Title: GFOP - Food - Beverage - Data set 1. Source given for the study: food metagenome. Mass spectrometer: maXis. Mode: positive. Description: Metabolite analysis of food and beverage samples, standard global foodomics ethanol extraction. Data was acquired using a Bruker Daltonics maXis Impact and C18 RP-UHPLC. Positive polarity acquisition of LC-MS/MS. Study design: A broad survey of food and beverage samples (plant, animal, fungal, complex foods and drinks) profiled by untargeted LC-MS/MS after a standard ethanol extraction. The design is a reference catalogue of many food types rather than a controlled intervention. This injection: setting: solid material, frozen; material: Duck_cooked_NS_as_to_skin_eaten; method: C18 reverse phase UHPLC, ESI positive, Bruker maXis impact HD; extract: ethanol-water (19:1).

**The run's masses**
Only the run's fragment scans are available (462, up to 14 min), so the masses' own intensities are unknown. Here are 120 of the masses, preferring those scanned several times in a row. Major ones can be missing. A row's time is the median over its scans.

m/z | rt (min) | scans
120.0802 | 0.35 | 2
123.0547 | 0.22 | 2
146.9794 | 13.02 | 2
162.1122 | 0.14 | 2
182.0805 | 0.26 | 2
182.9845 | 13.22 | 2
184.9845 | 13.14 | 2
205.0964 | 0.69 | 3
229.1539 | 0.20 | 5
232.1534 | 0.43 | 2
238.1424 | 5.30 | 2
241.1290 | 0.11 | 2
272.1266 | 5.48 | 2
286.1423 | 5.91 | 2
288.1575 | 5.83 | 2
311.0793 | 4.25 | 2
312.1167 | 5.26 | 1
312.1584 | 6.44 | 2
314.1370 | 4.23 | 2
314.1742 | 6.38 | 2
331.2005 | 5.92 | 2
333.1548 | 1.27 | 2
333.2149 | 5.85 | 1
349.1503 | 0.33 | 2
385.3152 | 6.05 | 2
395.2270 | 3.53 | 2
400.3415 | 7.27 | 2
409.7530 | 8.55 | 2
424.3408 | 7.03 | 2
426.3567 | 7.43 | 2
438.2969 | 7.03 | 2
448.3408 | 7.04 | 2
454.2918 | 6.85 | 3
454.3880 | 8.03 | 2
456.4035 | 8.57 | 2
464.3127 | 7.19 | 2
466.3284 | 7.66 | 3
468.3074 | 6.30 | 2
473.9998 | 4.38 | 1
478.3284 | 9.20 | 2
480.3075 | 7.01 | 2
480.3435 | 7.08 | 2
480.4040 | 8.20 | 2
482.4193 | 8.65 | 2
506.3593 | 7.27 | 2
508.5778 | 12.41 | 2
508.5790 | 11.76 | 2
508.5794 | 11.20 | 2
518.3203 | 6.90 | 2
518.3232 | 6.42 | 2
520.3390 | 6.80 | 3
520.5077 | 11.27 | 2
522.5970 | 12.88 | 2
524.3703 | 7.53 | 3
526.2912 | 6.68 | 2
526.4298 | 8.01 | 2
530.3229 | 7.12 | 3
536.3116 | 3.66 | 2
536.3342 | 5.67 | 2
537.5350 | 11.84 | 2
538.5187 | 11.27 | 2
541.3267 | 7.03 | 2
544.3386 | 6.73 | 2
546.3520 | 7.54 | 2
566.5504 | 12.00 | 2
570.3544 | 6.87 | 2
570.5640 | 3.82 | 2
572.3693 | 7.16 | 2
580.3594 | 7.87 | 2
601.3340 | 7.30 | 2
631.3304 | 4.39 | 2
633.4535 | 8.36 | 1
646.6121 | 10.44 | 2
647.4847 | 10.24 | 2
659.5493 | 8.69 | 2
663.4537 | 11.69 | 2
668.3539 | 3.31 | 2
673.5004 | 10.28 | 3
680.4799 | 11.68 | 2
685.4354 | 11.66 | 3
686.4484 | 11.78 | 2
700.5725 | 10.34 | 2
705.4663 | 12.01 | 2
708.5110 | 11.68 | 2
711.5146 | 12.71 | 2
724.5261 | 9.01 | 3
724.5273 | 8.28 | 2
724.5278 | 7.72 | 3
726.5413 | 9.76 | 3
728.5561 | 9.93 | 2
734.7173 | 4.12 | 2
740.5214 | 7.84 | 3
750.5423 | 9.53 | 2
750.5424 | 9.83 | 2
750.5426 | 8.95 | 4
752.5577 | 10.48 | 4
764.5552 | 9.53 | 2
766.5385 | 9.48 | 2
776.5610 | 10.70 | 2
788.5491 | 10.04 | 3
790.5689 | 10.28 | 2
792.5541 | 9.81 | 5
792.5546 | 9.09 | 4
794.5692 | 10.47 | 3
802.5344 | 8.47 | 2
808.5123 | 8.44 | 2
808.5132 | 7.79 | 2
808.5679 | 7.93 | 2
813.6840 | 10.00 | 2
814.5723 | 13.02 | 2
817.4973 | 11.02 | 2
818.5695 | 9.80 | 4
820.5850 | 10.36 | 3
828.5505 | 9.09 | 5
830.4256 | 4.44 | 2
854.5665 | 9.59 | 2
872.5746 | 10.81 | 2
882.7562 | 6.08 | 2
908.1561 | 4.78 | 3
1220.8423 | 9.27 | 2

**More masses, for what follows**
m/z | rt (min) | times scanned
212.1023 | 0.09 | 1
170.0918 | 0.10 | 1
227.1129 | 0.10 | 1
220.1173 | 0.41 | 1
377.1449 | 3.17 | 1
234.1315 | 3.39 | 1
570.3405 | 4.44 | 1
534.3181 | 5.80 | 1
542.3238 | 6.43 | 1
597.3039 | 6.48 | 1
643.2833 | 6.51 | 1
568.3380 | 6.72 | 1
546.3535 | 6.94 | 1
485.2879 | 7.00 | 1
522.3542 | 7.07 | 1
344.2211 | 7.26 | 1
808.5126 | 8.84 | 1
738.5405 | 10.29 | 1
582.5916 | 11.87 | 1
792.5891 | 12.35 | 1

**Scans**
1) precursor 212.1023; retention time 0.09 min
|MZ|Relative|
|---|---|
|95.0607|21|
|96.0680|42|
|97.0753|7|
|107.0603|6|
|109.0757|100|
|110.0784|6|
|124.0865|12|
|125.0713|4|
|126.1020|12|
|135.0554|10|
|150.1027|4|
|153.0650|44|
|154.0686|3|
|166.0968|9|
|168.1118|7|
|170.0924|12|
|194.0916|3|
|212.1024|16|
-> [M+H]+ of C9H13N3O3, probably N-Acetyl-3-methylhistidine, CC(=O)NC(Cc1cncn1C)C(=O)O. Class: Carboxylic acids and derivatives.
Peak assignments:
95.0607: C5H7N2+
97.0753: C5H9N2+
107.0603: C6H7N2+
109.0757: C6H9N2+
124.0865: C6H10N3+ loss of C3H4O3
125.0713: C6H9N2O+ loss of C3H5NO2
126.1020: C6H12N3+ loss of C3H2O3
135.0554: C7H7N2O+ loss of C2H7NO2
150.1027: C8H12N3+ loss of CH2O3
153.0650: C7H9N2O2+ loss of C2H5NO
166.0968: C8H12N3O+ loss of CH2O2
168.1118: C8H14N3O+ loss of CO2
170.0924: C7H12N3O2+ loss of C2H2O
212.1024: C9H14N3O3+ precursor
Chance of each structure for C9H13N3O3 [M+H]+:
N-Acetyl-3-methylhistidine, CC(=O)NC(Cc1cncn1C)C(=O)O (0.78)
N-Acetyl-1-methyl-histidine, CC(=O)NC(Cc1cn(C)cn1)C(=O)O (0.03)
none of these (0.19)

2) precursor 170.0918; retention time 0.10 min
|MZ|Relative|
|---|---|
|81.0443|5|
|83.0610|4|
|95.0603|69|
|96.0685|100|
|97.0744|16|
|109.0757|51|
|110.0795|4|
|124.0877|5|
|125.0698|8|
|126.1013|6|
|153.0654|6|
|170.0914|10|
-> Level 2: 3-methylhistidine | C7H11N3O2 | [M+H]+ | Cn1cncc1CC(N)C(=O)O. Belongs to Organic acids and derivatives > Carboxylic acids and derivatives.
Peak assignments:
81.0443: C4H5N2+ loss of C3H7NO2
95.0603: C5H7N2+ loss of C2H5NO2
109.0757: C6H9N2+ loss of CH3NO2
125.0698: C6H9N2O+ loss of CH3NO
126.1013: C6H12N3+ loss of CO2
153.0654: C7H9N2O2+ loss of NH3
170.0914: C7H12N3O2+ precursor

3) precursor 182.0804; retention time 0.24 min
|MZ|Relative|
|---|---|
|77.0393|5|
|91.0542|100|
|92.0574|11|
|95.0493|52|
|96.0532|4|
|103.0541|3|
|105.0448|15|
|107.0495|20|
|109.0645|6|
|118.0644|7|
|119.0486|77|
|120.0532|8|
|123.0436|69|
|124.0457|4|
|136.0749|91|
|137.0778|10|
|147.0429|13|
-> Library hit: Tyrosine; C9H11NO3; [M+H]+; Oc1ccc(CC(N)C(=O)O)cc1. (Carboxylic acids and derivatives).
Peak assignments:
91.0542: C7H7+ benzyl/tropylium
95.0493: C6H7O+ loss of C3H5NO2
103.0541: C8H7+ loss of CH5NO3
107.0495: C7H7O+ hydroxybenzyl
109.0645: C7H9O+ loss of C2H3NO2
118.0644: C8H8N+ loss of CH2O2 + H2O
119.0486: C8H7O+ loss of CH5NO2
123.0436: C7H7O2+ loss of C2H5NO
136.0749: C8H10NO+ tyrosine immonium
147.0429: C9H7O2+ loss of H2O + NH3

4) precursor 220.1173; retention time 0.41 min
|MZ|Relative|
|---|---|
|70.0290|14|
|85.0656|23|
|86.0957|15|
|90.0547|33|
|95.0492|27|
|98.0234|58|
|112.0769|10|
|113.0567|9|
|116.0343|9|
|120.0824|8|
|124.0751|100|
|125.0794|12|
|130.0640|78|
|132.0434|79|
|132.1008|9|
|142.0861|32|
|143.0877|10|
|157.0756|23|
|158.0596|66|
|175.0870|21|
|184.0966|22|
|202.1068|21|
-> [M+H]+ of C9H17NO5, probably pantothenic acid, CC(C)(CO)C(O)C(=O)NCCC(=O)O. Class: Organooxygen compounds.
Peak assignments:
70.0290: C3H4NO+
86.0957: C5H12N+
90.0547: C3H8NO2+
95.0492: C6H7O+
98.0234: C4H4NO2+
116.0343: C4H6NO3+
124.0751: C7H10NO+
130.0640: C9H8N+
132.0434: C8H6NO+
132.1008: C6H14NO2+ loss of C3H4O3
142.0861: C7H12NO2+ loss of C2H6O3
184.0966: C9H14NO3+ loss of 2 H2O
202.1068: C9H16NO4+ loss of H2O
Chance of each structure for C9H17NO5 [M+H]+:
pantothenic acid, CC(C)(CO)C(O)C(=O)NCCC(=O)O (0.81)
3-[(3,5-dihydroxy-3-methylpentanoyl)amino]propanoic acid, CC(O)(CCO)CC(=O)NCCC(=O)O (0.03)
none of these (0.16)

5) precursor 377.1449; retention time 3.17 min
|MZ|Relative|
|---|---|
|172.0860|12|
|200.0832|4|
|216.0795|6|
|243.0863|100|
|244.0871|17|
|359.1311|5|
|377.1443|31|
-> Riboflavin, Cc1cc2nc3c(=O)[nH]c(=O)nc-3n(CC(O)C(O)C(O)CO)c2cc1C; C17H20N4O6, [M+H]+. No standard was run. Class: Pteridines and derivatives.
Peak assignments:
172.0860: C10H10N3+
216.0795: C16H10N+
377.1443: C17H21N4O6+ precursor
Chance of each structure for C17H20N4O6 [M+H]+:
Riboflavin, Cc1cc2nc3c(=O)[nH]c(=O)nc-3n(CC(O)C(O)C(O)CO)c2cc1C (0.95)
none of these (0.05)

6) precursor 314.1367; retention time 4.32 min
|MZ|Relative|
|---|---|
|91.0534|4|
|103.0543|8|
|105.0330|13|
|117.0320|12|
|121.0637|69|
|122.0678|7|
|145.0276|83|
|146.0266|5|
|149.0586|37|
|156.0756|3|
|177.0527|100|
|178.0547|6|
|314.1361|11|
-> Level 2: feruloyltyramine | C18H19NO4 | [M+H]+ | COc1cc(C=CC(=O)NCCc2ccc(O)cc2)ccc1O. Class: Phenols.
Peak assignments:
91.0534: C7H7+ benzyl/tropylium
103.0543: C8H7+
117.0320: C8H5O+
121.0637: C8H9O+
145.0276: C9H5O2+
149.0586: C9H9O2+
314.1361: C18H20NO4+ precursor

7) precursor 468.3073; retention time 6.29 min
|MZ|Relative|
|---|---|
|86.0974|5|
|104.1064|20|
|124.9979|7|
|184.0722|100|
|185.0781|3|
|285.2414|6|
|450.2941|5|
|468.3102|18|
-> Level 3: LPC 14:0 | C22H46NO7P | [M+H]+. Branching and the place of the chain on the backbone are not determined.
Peak assignments:
104.1064: C5H14NO+
285.2414: C17H33O3+
450.2941: C22H45NO6P+ loss of H2O
468.3102: C22H47NO7P+ precursor

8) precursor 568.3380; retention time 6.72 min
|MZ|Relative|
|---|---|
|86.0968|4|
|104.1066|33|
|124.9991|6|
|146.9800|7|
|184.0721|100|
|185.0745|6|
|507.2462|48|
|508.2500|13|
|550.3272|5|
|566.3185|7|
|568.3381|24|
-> Probably LPC 22:6, C30H50NO7P, as [M+H]+.
Peak assignments:
104.1066: C5H14NO+
124.9991: C2H6O4P+
550.3272: C30H49NO6P+ loss of H2O
568.3381: C30H51NO7P+ precursor

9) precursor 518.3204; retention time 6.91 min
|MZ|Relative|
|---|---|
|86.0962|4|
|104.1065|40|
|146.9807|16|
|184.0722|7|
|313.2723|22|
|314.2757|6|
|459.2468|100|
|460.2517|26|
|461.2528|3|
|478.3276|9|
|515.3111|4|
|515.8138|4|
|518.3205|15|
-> Tentative: LPC 16:0 (C24H50NO7P, [M+Na]+). The spectrum gives chain length, not branching or attachment site. Class: lysophosphatidylcholine.
Peak assignments:
86.0962: C5H12N+
104.1065: C5H14NO+
146.9807: C2H5NaO4P+
313.2723: C19H37O3+
459.2468: C21H41NaO7P+ loss of C3H9N

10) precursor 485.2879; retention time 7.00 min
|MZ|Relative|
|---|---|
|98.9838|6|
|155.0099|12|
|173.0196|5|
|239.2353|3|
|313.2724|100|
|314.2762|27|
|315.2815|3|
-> [M+H]+ of LPG 16:0, C22H45O9P; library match, given at the level the spectrum supports. Belongs to lysophosphatidylglycerol.
Peak assignments:
155.0099: C3H8O5P+
173.0196: C3H10O6P+
239.2353: C16H31O+
313.2724: C19H37O3+

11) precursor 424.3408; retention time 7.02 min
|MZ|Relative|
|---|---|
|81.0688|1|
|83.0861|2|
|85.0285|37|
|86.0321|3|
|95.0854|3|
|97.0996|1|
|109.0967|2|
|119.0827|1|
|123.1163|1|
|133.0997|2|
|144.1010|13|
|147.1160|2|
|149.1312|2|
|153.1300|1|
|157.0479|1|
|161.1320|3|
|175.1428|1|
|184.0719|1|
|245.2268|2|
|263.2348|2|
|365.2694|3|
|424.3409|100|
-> CAR 18:2, C25H45NO4, [M+H]+; acylcarnitine by its class-specific fragments.
Peak assignments:
85.0285: C4H5O2+
95.0854: C7H11+
133.0997: C10H13+
144.1010: C7H14NO2+
147.1160: C11H15+
149.1312: C11H17+
161.1320: C12H17+
263.2348: C18H31O+
424.3409: C25H46NO4+ precursor

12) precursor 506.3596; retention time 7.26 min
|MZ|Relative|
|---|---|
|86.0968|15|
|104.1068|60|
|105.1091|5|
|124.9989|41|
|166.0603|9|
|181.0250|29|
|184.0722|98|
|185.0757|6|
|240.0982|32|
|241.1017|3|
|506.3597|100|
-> A weak lead: LPC O-18:2, C26H52NO6P, [M+H]+.
Peak assignments:
86.0968: C5H12N+
104.1068: C5H14NO+
124.9989: C2H6O4P+
181.0250: C5H10O5P+
240.0982: C8H19NO5P+
506.3597: C26H53NO6P+ precursor

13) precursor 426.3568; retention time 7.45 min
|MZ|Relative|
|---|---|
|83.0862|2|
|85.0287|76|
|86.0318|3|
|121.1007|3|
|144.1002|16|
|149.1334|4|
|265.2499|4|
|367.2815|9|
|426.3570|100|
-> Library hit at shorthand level: CAR 18:1 | C25H47NO4 | [M+H]+. The chain is known only by its carbons and double bonds. Belongs to acylcarnitine.
Peak assignments:
85.0287: C4H5O2+
265.2499: C18H33O+
367.2815: C22H39O4+ loss of C3H9N
426.3570: C25H48NO4+ precursor

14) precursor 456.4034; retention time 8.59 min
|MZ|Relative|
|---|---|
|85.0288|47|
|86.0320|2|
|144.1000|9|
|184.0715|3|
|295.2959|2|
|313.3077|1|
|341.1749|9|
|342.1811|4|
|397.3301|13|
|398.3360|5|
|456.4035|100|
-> [M+H]+ of CAR 20:0, C27H53NO4 (rule-based lipid annotation).
Peak assignments:
85.0288: C4H5O2+
397.3301: C24H45O4+ loss of C3H9N
456.4035: C27H54NO4+ precursor

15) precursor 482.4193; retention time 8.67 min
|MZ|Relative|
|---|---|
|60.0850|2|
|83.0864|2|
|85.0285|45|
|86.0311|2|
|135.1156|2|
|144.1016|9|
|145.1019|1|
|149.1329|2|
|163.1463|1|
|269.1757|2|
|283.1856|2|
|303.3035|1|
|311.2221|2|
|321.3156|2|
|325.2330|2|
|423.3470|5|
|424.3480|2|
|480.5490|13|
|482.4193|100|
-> CAR 22:1, C29H55NO4, [M+H]+; acylcarnitine by its class-specific fragments. The chain is known only by its carbons and double bonds.
Peak assignments:
85.0285: C4H5O2+
135.1156: C10H15+
144.1016: C7H14NO2+
482.4193: C29H56NO4+ precursor

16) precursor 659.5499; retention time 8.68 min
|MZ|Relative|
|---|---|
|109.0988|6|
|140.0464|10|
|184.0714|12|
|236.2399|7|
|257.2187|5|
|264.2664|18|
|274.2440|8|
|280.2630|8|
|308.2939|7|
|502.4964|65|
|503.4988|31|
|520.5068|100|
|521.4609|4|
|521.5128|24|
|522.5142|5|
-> A weak lead: FA 18:4 amide of pyrrolidine, C22H35NO, [2M+H]+. This ion alone may not settle the call.
Peak assignments:
264.2664: C18H34N+
280.2630: C18H34NO+
308.2939: C20H38NO+
502.4964: C34H64NO+
520.5068: C34H66NO2+

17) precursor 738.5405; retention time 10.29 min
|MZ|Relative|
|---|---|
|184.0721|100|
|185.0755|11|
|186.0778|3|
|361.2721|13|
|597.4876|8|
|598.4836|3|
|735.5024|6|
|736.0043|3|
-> Lipid: PC O-34:5 (C42H76NO7P, [M+H]+).
Peak assignments:
361.2721: C23H37O3+
597.4876: C39H65O4+

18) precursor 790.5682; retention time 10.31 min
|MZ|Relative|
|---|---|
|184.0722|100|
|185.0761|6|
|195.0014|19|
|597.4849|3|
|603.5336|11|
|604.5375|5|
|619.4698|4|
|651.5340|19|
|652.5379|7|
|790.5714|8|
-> [M+H]+ of PC O-38:7, C46H80NO7P (rule-based lipid annotation). Only the total of carbons and double bonds is known.
Peak assignments:
603.5336: C39H71O4+
651.5340: C43H71O4+
790.5714: C46H81NO7P+ precursor

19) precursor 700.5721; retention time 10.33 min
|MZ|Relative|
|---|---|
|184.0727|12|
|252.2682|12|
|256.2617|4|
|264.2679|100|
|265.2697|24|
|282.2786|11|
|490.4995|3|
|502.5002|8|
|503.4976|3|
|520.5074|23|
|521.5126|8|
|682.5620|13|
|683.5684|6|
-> Lipid: HexCer 18:1;O2/16:0 (C40H77NO8, [M+H]+).
Peak assignments:
252.2682: C17H34N+
264.2679: C18H34N+
282.2786: C18H36NO+
520.5074: C34H66NO2+

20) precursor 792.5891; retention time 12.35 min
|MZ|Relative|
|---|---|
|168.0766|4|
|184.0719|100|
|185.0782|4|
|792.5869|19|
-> Probably PC O-38:6, C46H82NO7P, as [M+H]+.
Peak assignments:
168.0766: C5H15NO3P+
792.5869: C46H83NO7P+ precursor

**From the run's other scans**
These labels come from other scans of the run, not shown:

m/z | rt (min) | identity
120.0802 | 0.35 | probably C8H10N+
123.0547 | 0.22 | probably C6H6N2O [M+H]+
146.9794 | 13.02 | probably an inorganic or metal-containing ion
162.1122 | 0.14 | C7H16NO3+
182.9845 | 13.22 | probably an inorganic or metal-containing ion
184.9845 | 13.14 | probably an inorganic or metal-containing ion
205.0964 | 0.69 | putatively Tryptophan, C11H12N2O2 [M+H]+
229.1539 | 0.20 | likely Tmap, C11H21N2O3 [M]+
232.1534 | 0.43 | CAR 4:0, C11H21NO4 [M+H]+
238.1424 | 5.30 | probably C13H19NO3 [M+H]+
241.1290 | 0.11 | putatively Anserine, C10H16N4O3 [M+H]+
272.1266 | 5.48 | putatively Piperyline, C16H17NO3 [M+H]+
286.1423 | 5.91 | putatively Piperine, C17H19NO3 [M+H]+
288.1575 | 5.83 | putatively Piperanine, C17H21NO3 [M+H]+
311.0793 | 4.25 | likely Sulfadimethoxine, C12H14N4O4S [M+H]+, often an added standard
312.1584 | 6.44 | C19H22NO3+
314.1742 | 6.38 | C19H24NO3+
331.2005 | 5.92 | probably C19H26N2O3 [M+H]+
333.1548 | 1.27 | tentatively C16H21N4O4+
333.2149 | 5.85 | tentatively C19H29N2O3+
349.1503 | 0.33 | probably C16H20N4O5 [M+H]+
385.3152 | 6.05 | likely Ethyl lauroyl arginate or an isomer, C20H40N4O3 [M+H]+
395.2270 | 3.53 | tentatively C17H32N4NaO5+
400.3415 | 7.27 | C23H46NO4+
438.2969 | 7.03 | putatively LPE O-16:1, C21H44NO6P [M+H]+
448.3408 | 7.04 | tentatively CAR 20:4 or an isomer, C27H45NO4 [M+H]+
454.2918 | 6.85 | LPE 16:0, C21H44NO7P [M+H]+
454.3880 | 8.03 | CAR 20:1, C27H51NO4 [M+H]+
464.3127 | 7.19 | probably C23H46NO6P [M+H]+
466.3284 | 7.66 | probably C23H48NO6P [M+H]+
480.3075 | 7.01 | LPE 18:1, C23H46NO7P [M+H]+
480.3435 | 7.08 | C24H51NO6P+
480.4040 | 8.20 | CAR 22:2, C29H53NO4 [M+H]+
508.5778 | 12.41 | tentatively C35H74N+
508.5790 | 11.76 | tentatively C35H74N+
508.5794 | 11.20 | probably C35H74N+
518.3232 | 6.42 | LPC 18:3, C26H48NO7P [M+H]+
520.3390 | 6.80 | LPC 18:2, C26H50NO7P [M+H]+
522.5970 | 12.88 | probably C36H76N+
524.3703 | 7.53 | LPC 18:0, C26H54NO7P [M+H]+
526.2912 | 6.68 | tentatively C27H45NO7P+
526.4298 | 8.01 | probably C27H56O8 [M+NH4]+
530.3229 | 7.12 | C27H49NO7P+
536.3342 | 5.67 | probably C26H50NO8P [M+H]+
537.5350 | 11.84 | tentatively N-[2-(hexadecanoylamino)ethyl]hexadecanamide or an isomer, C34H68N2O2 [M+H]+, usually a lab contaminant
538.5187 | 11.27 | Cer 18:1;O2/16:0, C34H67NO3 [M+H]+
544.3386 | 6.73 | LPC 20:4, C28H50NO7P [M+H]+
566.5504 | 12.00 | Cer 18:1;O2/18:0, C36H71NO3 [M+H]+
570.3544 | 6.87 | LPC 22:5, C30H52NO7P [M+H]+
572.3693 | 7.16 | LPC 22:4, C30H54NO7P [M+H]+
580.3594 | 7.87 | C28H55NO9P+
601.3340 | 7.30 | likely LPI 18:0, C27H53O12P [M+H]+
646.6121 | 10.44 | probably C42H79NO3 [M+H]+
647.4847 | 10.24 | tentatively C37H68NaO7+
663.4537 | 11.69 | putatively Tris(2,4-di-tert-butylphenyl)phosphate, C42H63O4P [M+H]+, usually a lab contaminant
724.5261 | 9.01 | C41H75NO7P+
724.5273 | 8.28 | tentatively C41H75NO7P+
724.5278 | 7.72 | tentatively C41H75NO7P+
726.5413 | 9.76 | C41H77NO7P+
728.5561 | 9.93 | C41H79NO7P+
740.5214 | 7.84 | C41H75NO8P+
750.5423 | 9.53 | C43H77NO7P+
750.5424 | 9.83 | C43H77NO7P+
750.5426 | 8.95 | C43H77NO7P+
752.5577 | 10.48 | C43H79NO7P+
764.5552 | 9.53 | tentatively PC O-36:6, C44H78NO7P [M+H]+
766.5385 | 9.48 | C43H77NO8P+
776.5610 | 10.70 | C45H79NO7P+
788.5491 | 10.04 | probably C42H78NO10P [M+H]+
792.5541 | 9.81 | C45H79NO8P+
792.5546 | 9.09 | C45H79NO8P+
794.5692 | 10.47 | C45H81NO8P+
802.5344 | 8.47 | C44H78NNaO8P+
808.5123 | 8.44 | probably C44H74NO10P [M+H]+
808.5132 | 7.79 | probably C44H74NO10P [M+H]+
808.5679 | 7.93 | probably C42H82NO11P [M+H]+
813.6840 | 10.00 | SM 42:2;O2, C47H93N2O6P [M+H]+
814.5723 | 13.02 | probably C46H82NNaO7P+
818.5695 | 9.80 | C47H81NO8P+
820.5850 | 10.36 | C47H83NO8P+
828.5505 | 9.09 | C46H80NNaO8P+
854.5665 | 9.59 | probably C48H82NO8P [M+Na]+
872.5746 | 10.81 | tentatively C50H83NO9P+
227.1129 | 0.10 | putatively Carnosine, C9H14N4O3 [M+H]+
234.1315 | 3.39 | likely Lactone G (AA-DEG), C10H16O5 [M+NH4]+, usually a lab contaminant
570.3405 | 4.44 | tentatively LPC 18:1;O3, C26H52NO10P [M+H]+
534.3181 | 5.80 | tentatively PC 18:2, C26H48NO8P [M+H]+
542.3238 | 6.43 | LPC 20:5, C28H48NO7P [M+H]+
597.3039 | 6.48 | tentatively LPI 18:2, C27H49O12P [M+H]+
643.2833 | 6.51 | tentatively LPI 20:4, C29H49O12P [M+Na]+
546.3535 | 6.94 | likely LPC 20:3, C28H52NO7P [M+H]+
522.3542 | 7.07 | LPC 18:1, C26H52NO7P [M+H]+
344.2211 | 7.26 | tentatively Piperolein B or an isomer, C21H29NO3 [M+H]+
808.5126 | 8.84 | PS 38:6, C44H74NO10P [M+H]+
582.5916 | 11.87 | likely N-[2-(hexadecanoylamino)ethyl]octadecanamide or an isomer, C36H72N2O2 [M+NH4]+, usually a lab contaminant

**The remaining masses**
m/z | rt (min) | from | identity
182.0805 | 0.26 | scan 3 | putatively Tyrosine, C9H11NO3 [M+H]+
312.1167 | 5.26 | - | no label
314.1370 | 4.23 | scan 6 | putatively feruloyltyramine, C18H19NO4 [M+H]+
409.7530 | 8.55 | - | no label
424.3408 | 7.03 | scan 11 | CAR 18:2, C25H45NO4 [M+H]+
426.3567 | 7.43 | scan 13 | putatively CAR 18:1, C25H47NO4 [M+H]+
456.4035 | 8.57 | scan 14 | CAR 20:0, C27H53NO4 [M+H]+
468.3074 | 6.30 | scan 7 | LPC 14:0, C22H46NO7P [M+H]+
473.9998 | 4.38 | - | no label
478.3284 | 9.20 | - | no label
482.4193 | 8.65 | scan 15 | CAR 22:1, C29H55NO4 [M+H]+
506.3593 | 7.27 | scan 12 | tentatively LPC O-18:2, C26H52NO6P [M+H]+
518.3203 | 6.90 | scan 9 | tentatively LPC 16:0 or an isomer, C24H50NO7P [M+Na]+
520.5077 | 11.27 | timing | probably [M+H-H2O]+ of the molecule that gives 538.5187 (Cer 18:1;O2/16:0)
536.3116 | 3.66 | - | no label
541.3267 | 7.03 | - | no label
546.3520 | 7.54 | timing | probably [M+Na]+ of the molecule that gives 524.3703 (LPC 18:0)
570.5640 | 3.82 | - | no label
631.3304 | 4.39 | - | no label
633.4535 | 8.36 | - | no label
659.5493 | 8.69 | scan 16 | tentatively FA 18:4 amide of pyrrolidine, C22H35NO [2M+H]+
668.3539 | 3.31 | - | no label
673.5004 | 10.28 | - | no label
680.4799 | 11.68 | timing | probably [M+NH4]+ of the molecule that gives 663.4537 (putatively Tris(2,4-di-tert-butylphenyl)phosphate), usually a lab contaminant
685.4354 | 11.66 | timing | probably [M+Na]+ of the molecule that gives 663.4537 (putatively Tris(2,4-di-tert-butylphenyl)phosphate), usually a lab contaminant
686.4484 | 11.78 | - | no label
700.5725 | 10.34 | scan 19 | HexCer 18:1;O2/16:0, C40H77NO8 [M+H]+
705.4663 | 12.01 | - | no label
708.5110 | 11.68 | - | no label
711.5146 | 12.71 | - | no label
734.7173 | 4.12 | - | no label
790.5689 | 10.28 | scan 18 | PC O-38:7, C46H80NO7P [M+H]+
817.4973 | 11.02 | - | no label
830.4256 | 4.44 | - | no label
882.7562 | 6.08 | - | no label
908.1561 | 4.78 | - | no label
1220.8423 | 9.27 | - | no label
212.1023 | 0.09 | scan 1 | likely N-Acetyl-3-methylhistidine, C9H13N3O3 [M+H]+
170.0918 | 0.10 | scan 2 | putatively 3-methylhistidine, C7H11N3O2 [M+H]+
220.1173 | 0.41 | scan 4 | likely pantothenic acid, C9H17NO5 [M+H]+
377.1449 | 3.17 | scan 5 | Riboflavin, C17H20N4O6 [M+H]+
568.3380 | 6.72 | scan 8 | likely LPC 22:6, C30H50NO7P [M+H]+
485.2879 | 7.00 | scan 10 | putatively LPG 16:0, C22H45O9P [M+H]+
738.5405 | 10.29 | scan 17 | PC O-34:5, C42H76NO7P [M+H]+
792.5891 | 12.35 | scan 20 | likely PC O-38:6, C46H82NO7P [M+H]+

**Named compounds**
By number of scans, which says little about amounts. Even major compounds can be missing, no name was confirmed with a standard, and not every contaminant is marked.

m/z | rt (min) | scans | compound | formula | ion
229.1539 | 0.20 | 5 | likely Tmap | C11H21N2O3 | [M]+
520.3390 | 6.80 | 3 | LPC 18:2 | C26H50NO7P | [M+H]+
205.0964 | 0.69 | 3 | putatively Tryptophan | C11H12N2O2 | [M+H]+
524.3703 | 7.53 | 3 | LPC 18:0 | C26H54NO7P | [M+H]+
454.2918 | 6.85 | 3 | LPE 16:0 | C21H44NO7P | [M+H]+
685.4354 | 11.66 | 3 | putatively Tris(2,4-di-tert-butylphenyl)phosphate, usually a lab contaminant | C42H63O4P | probably [M+Na]+
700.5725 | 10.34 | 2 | HexCer 18:1;O2/16:0 | C40H77NO8 | [M+H]+
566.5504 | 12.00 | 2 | Cer 18:1;O2/18:0 | C36H71NO3 | [M+H]+
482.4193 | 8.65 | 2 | CAR 22:1 | C29H55NO4 | [M+H]+
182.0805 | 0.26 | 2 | putatively Tyrosine | C9H11NO3 | [M+H]+
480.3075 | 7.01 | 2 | LPE 18:1 | C23H46NO7P | [M+H]+
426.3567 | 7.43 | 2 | putatively CAR 18:1 | C25H47NO4 | [M+H]+
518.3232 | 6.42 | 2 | LPC 18:3 | C26H48NO7P | [M+H]+
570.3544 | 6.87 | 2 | LPC 22:5 | C30H52NO7P | [M+H]+
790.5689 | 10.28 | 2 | PC O-38:7 | C46H80NO7P | [M+H]+
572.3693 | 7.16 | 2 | LPC 22:4 | C30H54NO7P | [M+H]+
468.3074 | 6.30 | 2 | LPC 14:0 | C22H46NO7P | [M+H]+
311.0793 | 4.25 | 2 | likely Sulfadimethoxine, often an added standard | C12H14N4O4S | [M+H]+
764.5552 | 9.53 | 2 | tentatively PC O-36:6 | C44H78NO7P | [M+H]+
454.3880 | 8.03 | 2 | CAR 20:1 | C27H51NO4 | [M+H]+
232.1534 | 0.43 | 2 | CAR 4:0 | C11H21NO4 | [M+H]+
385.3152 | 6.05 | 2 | likely Ethyl lauroyl arginate or an isomer | C20H40N4O3 | [M+H]+
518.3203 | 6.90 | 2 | tentatively LPC 16:0 or an isomer | C24H50NO7P | [M+Na]+
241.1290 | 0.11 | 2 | putatively Anserine | C10H16N4O3 | [M+H]+
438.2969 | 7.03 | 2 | putatively LPE O-16:1 | C21H44NO6P | [M+H]+
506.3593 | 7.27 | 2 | tentatively LPC O-18:2 | C26H52NO6P | [M+H]+
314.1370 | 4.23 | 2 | putatively feruloyltyramine | C18H19NO4 | [M+H]+
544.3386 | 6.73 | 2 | LPC 20:4 | C28H50NO7P | [M+H]+
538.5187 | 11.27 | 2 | Cer 18:1;O2/16:0 | C34H67NO3 | [M+H]+
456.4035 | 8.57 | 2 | CAR 20:0 | C27H53NO4 | [M+H]+
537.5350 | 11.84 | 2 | tentatively N-[2-(hexadecanoylamino)ethyl]hexadecanamide or an isomer, usually a lab contaminant | C34H68N2O2 | [M+H]+
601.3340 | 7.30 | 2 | likely LPI 18:0 | C27H53O12P | [M+H]+
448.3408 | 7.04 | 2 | tentatively CAR 20:4 or an isomer | C27H45NO4 | [M+H]+
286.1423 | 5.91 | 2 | putatively Piperine | C17H19NO3 | [M+H]+
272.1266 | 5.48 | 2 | putatively Piperyline | C16H17NO3 | [M+H]+
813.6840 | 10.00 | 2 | SM 42:2;O2 | C47H93N2O6P | [M+H]+
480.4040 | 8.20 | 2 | CAR 22:2 | C29H53NO4 | [M+H]+
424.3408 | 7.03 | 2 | CAR 18:2 | C25H45NO4 | [M+H]+
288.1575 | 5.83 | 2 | putatively Piperanine | C17H21NO3 | [M+H]+
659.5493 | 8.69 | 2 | tentatively FA 18:4 amide of pyrrolidine | C22H35NO | [2M+H]+
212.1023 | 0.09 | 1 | likely N-Acetyl-3-methylhistidine | C9H13N3O3 | [M+H]+
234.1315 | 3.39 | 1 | likely Lactone G (AA-DEG), usually a lab contaminant | C10H16O5 | [M+NH4]+
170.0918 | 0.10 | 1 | putatively 3-methylhistidine | C7H11N3O2 | [M+H]+
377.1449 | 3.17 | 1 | Riboflavin | C17H20N4O6 | [M+H]+
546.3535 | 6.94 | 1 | likely LPC 20:3 | C28H52NO7P | [M+H]+
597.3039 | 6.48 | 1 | tentatively LPI 18:2 | C27H49O12P | [M+H]+
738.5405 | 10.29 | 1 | PC O-34:5 | C42H76NO7P | [M+H]+
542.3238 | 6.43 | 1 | LPC 20:5 | C28H48NO7P | [M+H]+
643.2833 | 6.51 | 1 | tentatively LPI 20:4 | C29H49O12P | [M+Na]+
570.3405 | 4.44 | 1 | tentatively LPC 18:1;O3 | C26H52NO10P | [M+H]+
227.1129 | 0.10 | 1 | putatively Carnosine | C9H14N4O3 | [M+H]+
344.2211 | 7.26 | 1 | tentatively Piperolein B or an isomer | C21H29NO3 | [M+H]+
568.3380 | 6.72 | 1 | likely LPC 22:6 | C30H50NO7P | [M+H]+
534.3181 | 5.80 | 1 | tentatively PC 18:2 | C26H48NO8P | [M+H]+
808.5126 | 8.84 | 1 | PS 38:6 | C44H74NO10P | [M+H]+
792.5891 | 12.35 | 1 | likely PC O-38:6 | C46H82NO7P | [M+H]+
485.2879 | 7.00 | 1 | putatively LPG 16:0 | C22H45O9P | [M+H]+
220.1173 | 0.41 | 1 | likely pantothenic acid | C9H17NO5 | [M+H]+
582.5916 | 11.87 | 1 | likely N-[2-(hexadecanoylamino)ethyl]octadecanamide or an isomer, usually a lab contaminant | C36H72N2O2 | [M+NH4]+
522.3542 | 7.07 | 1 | LPC 18:1 | C26H52NO7P | [M+H]+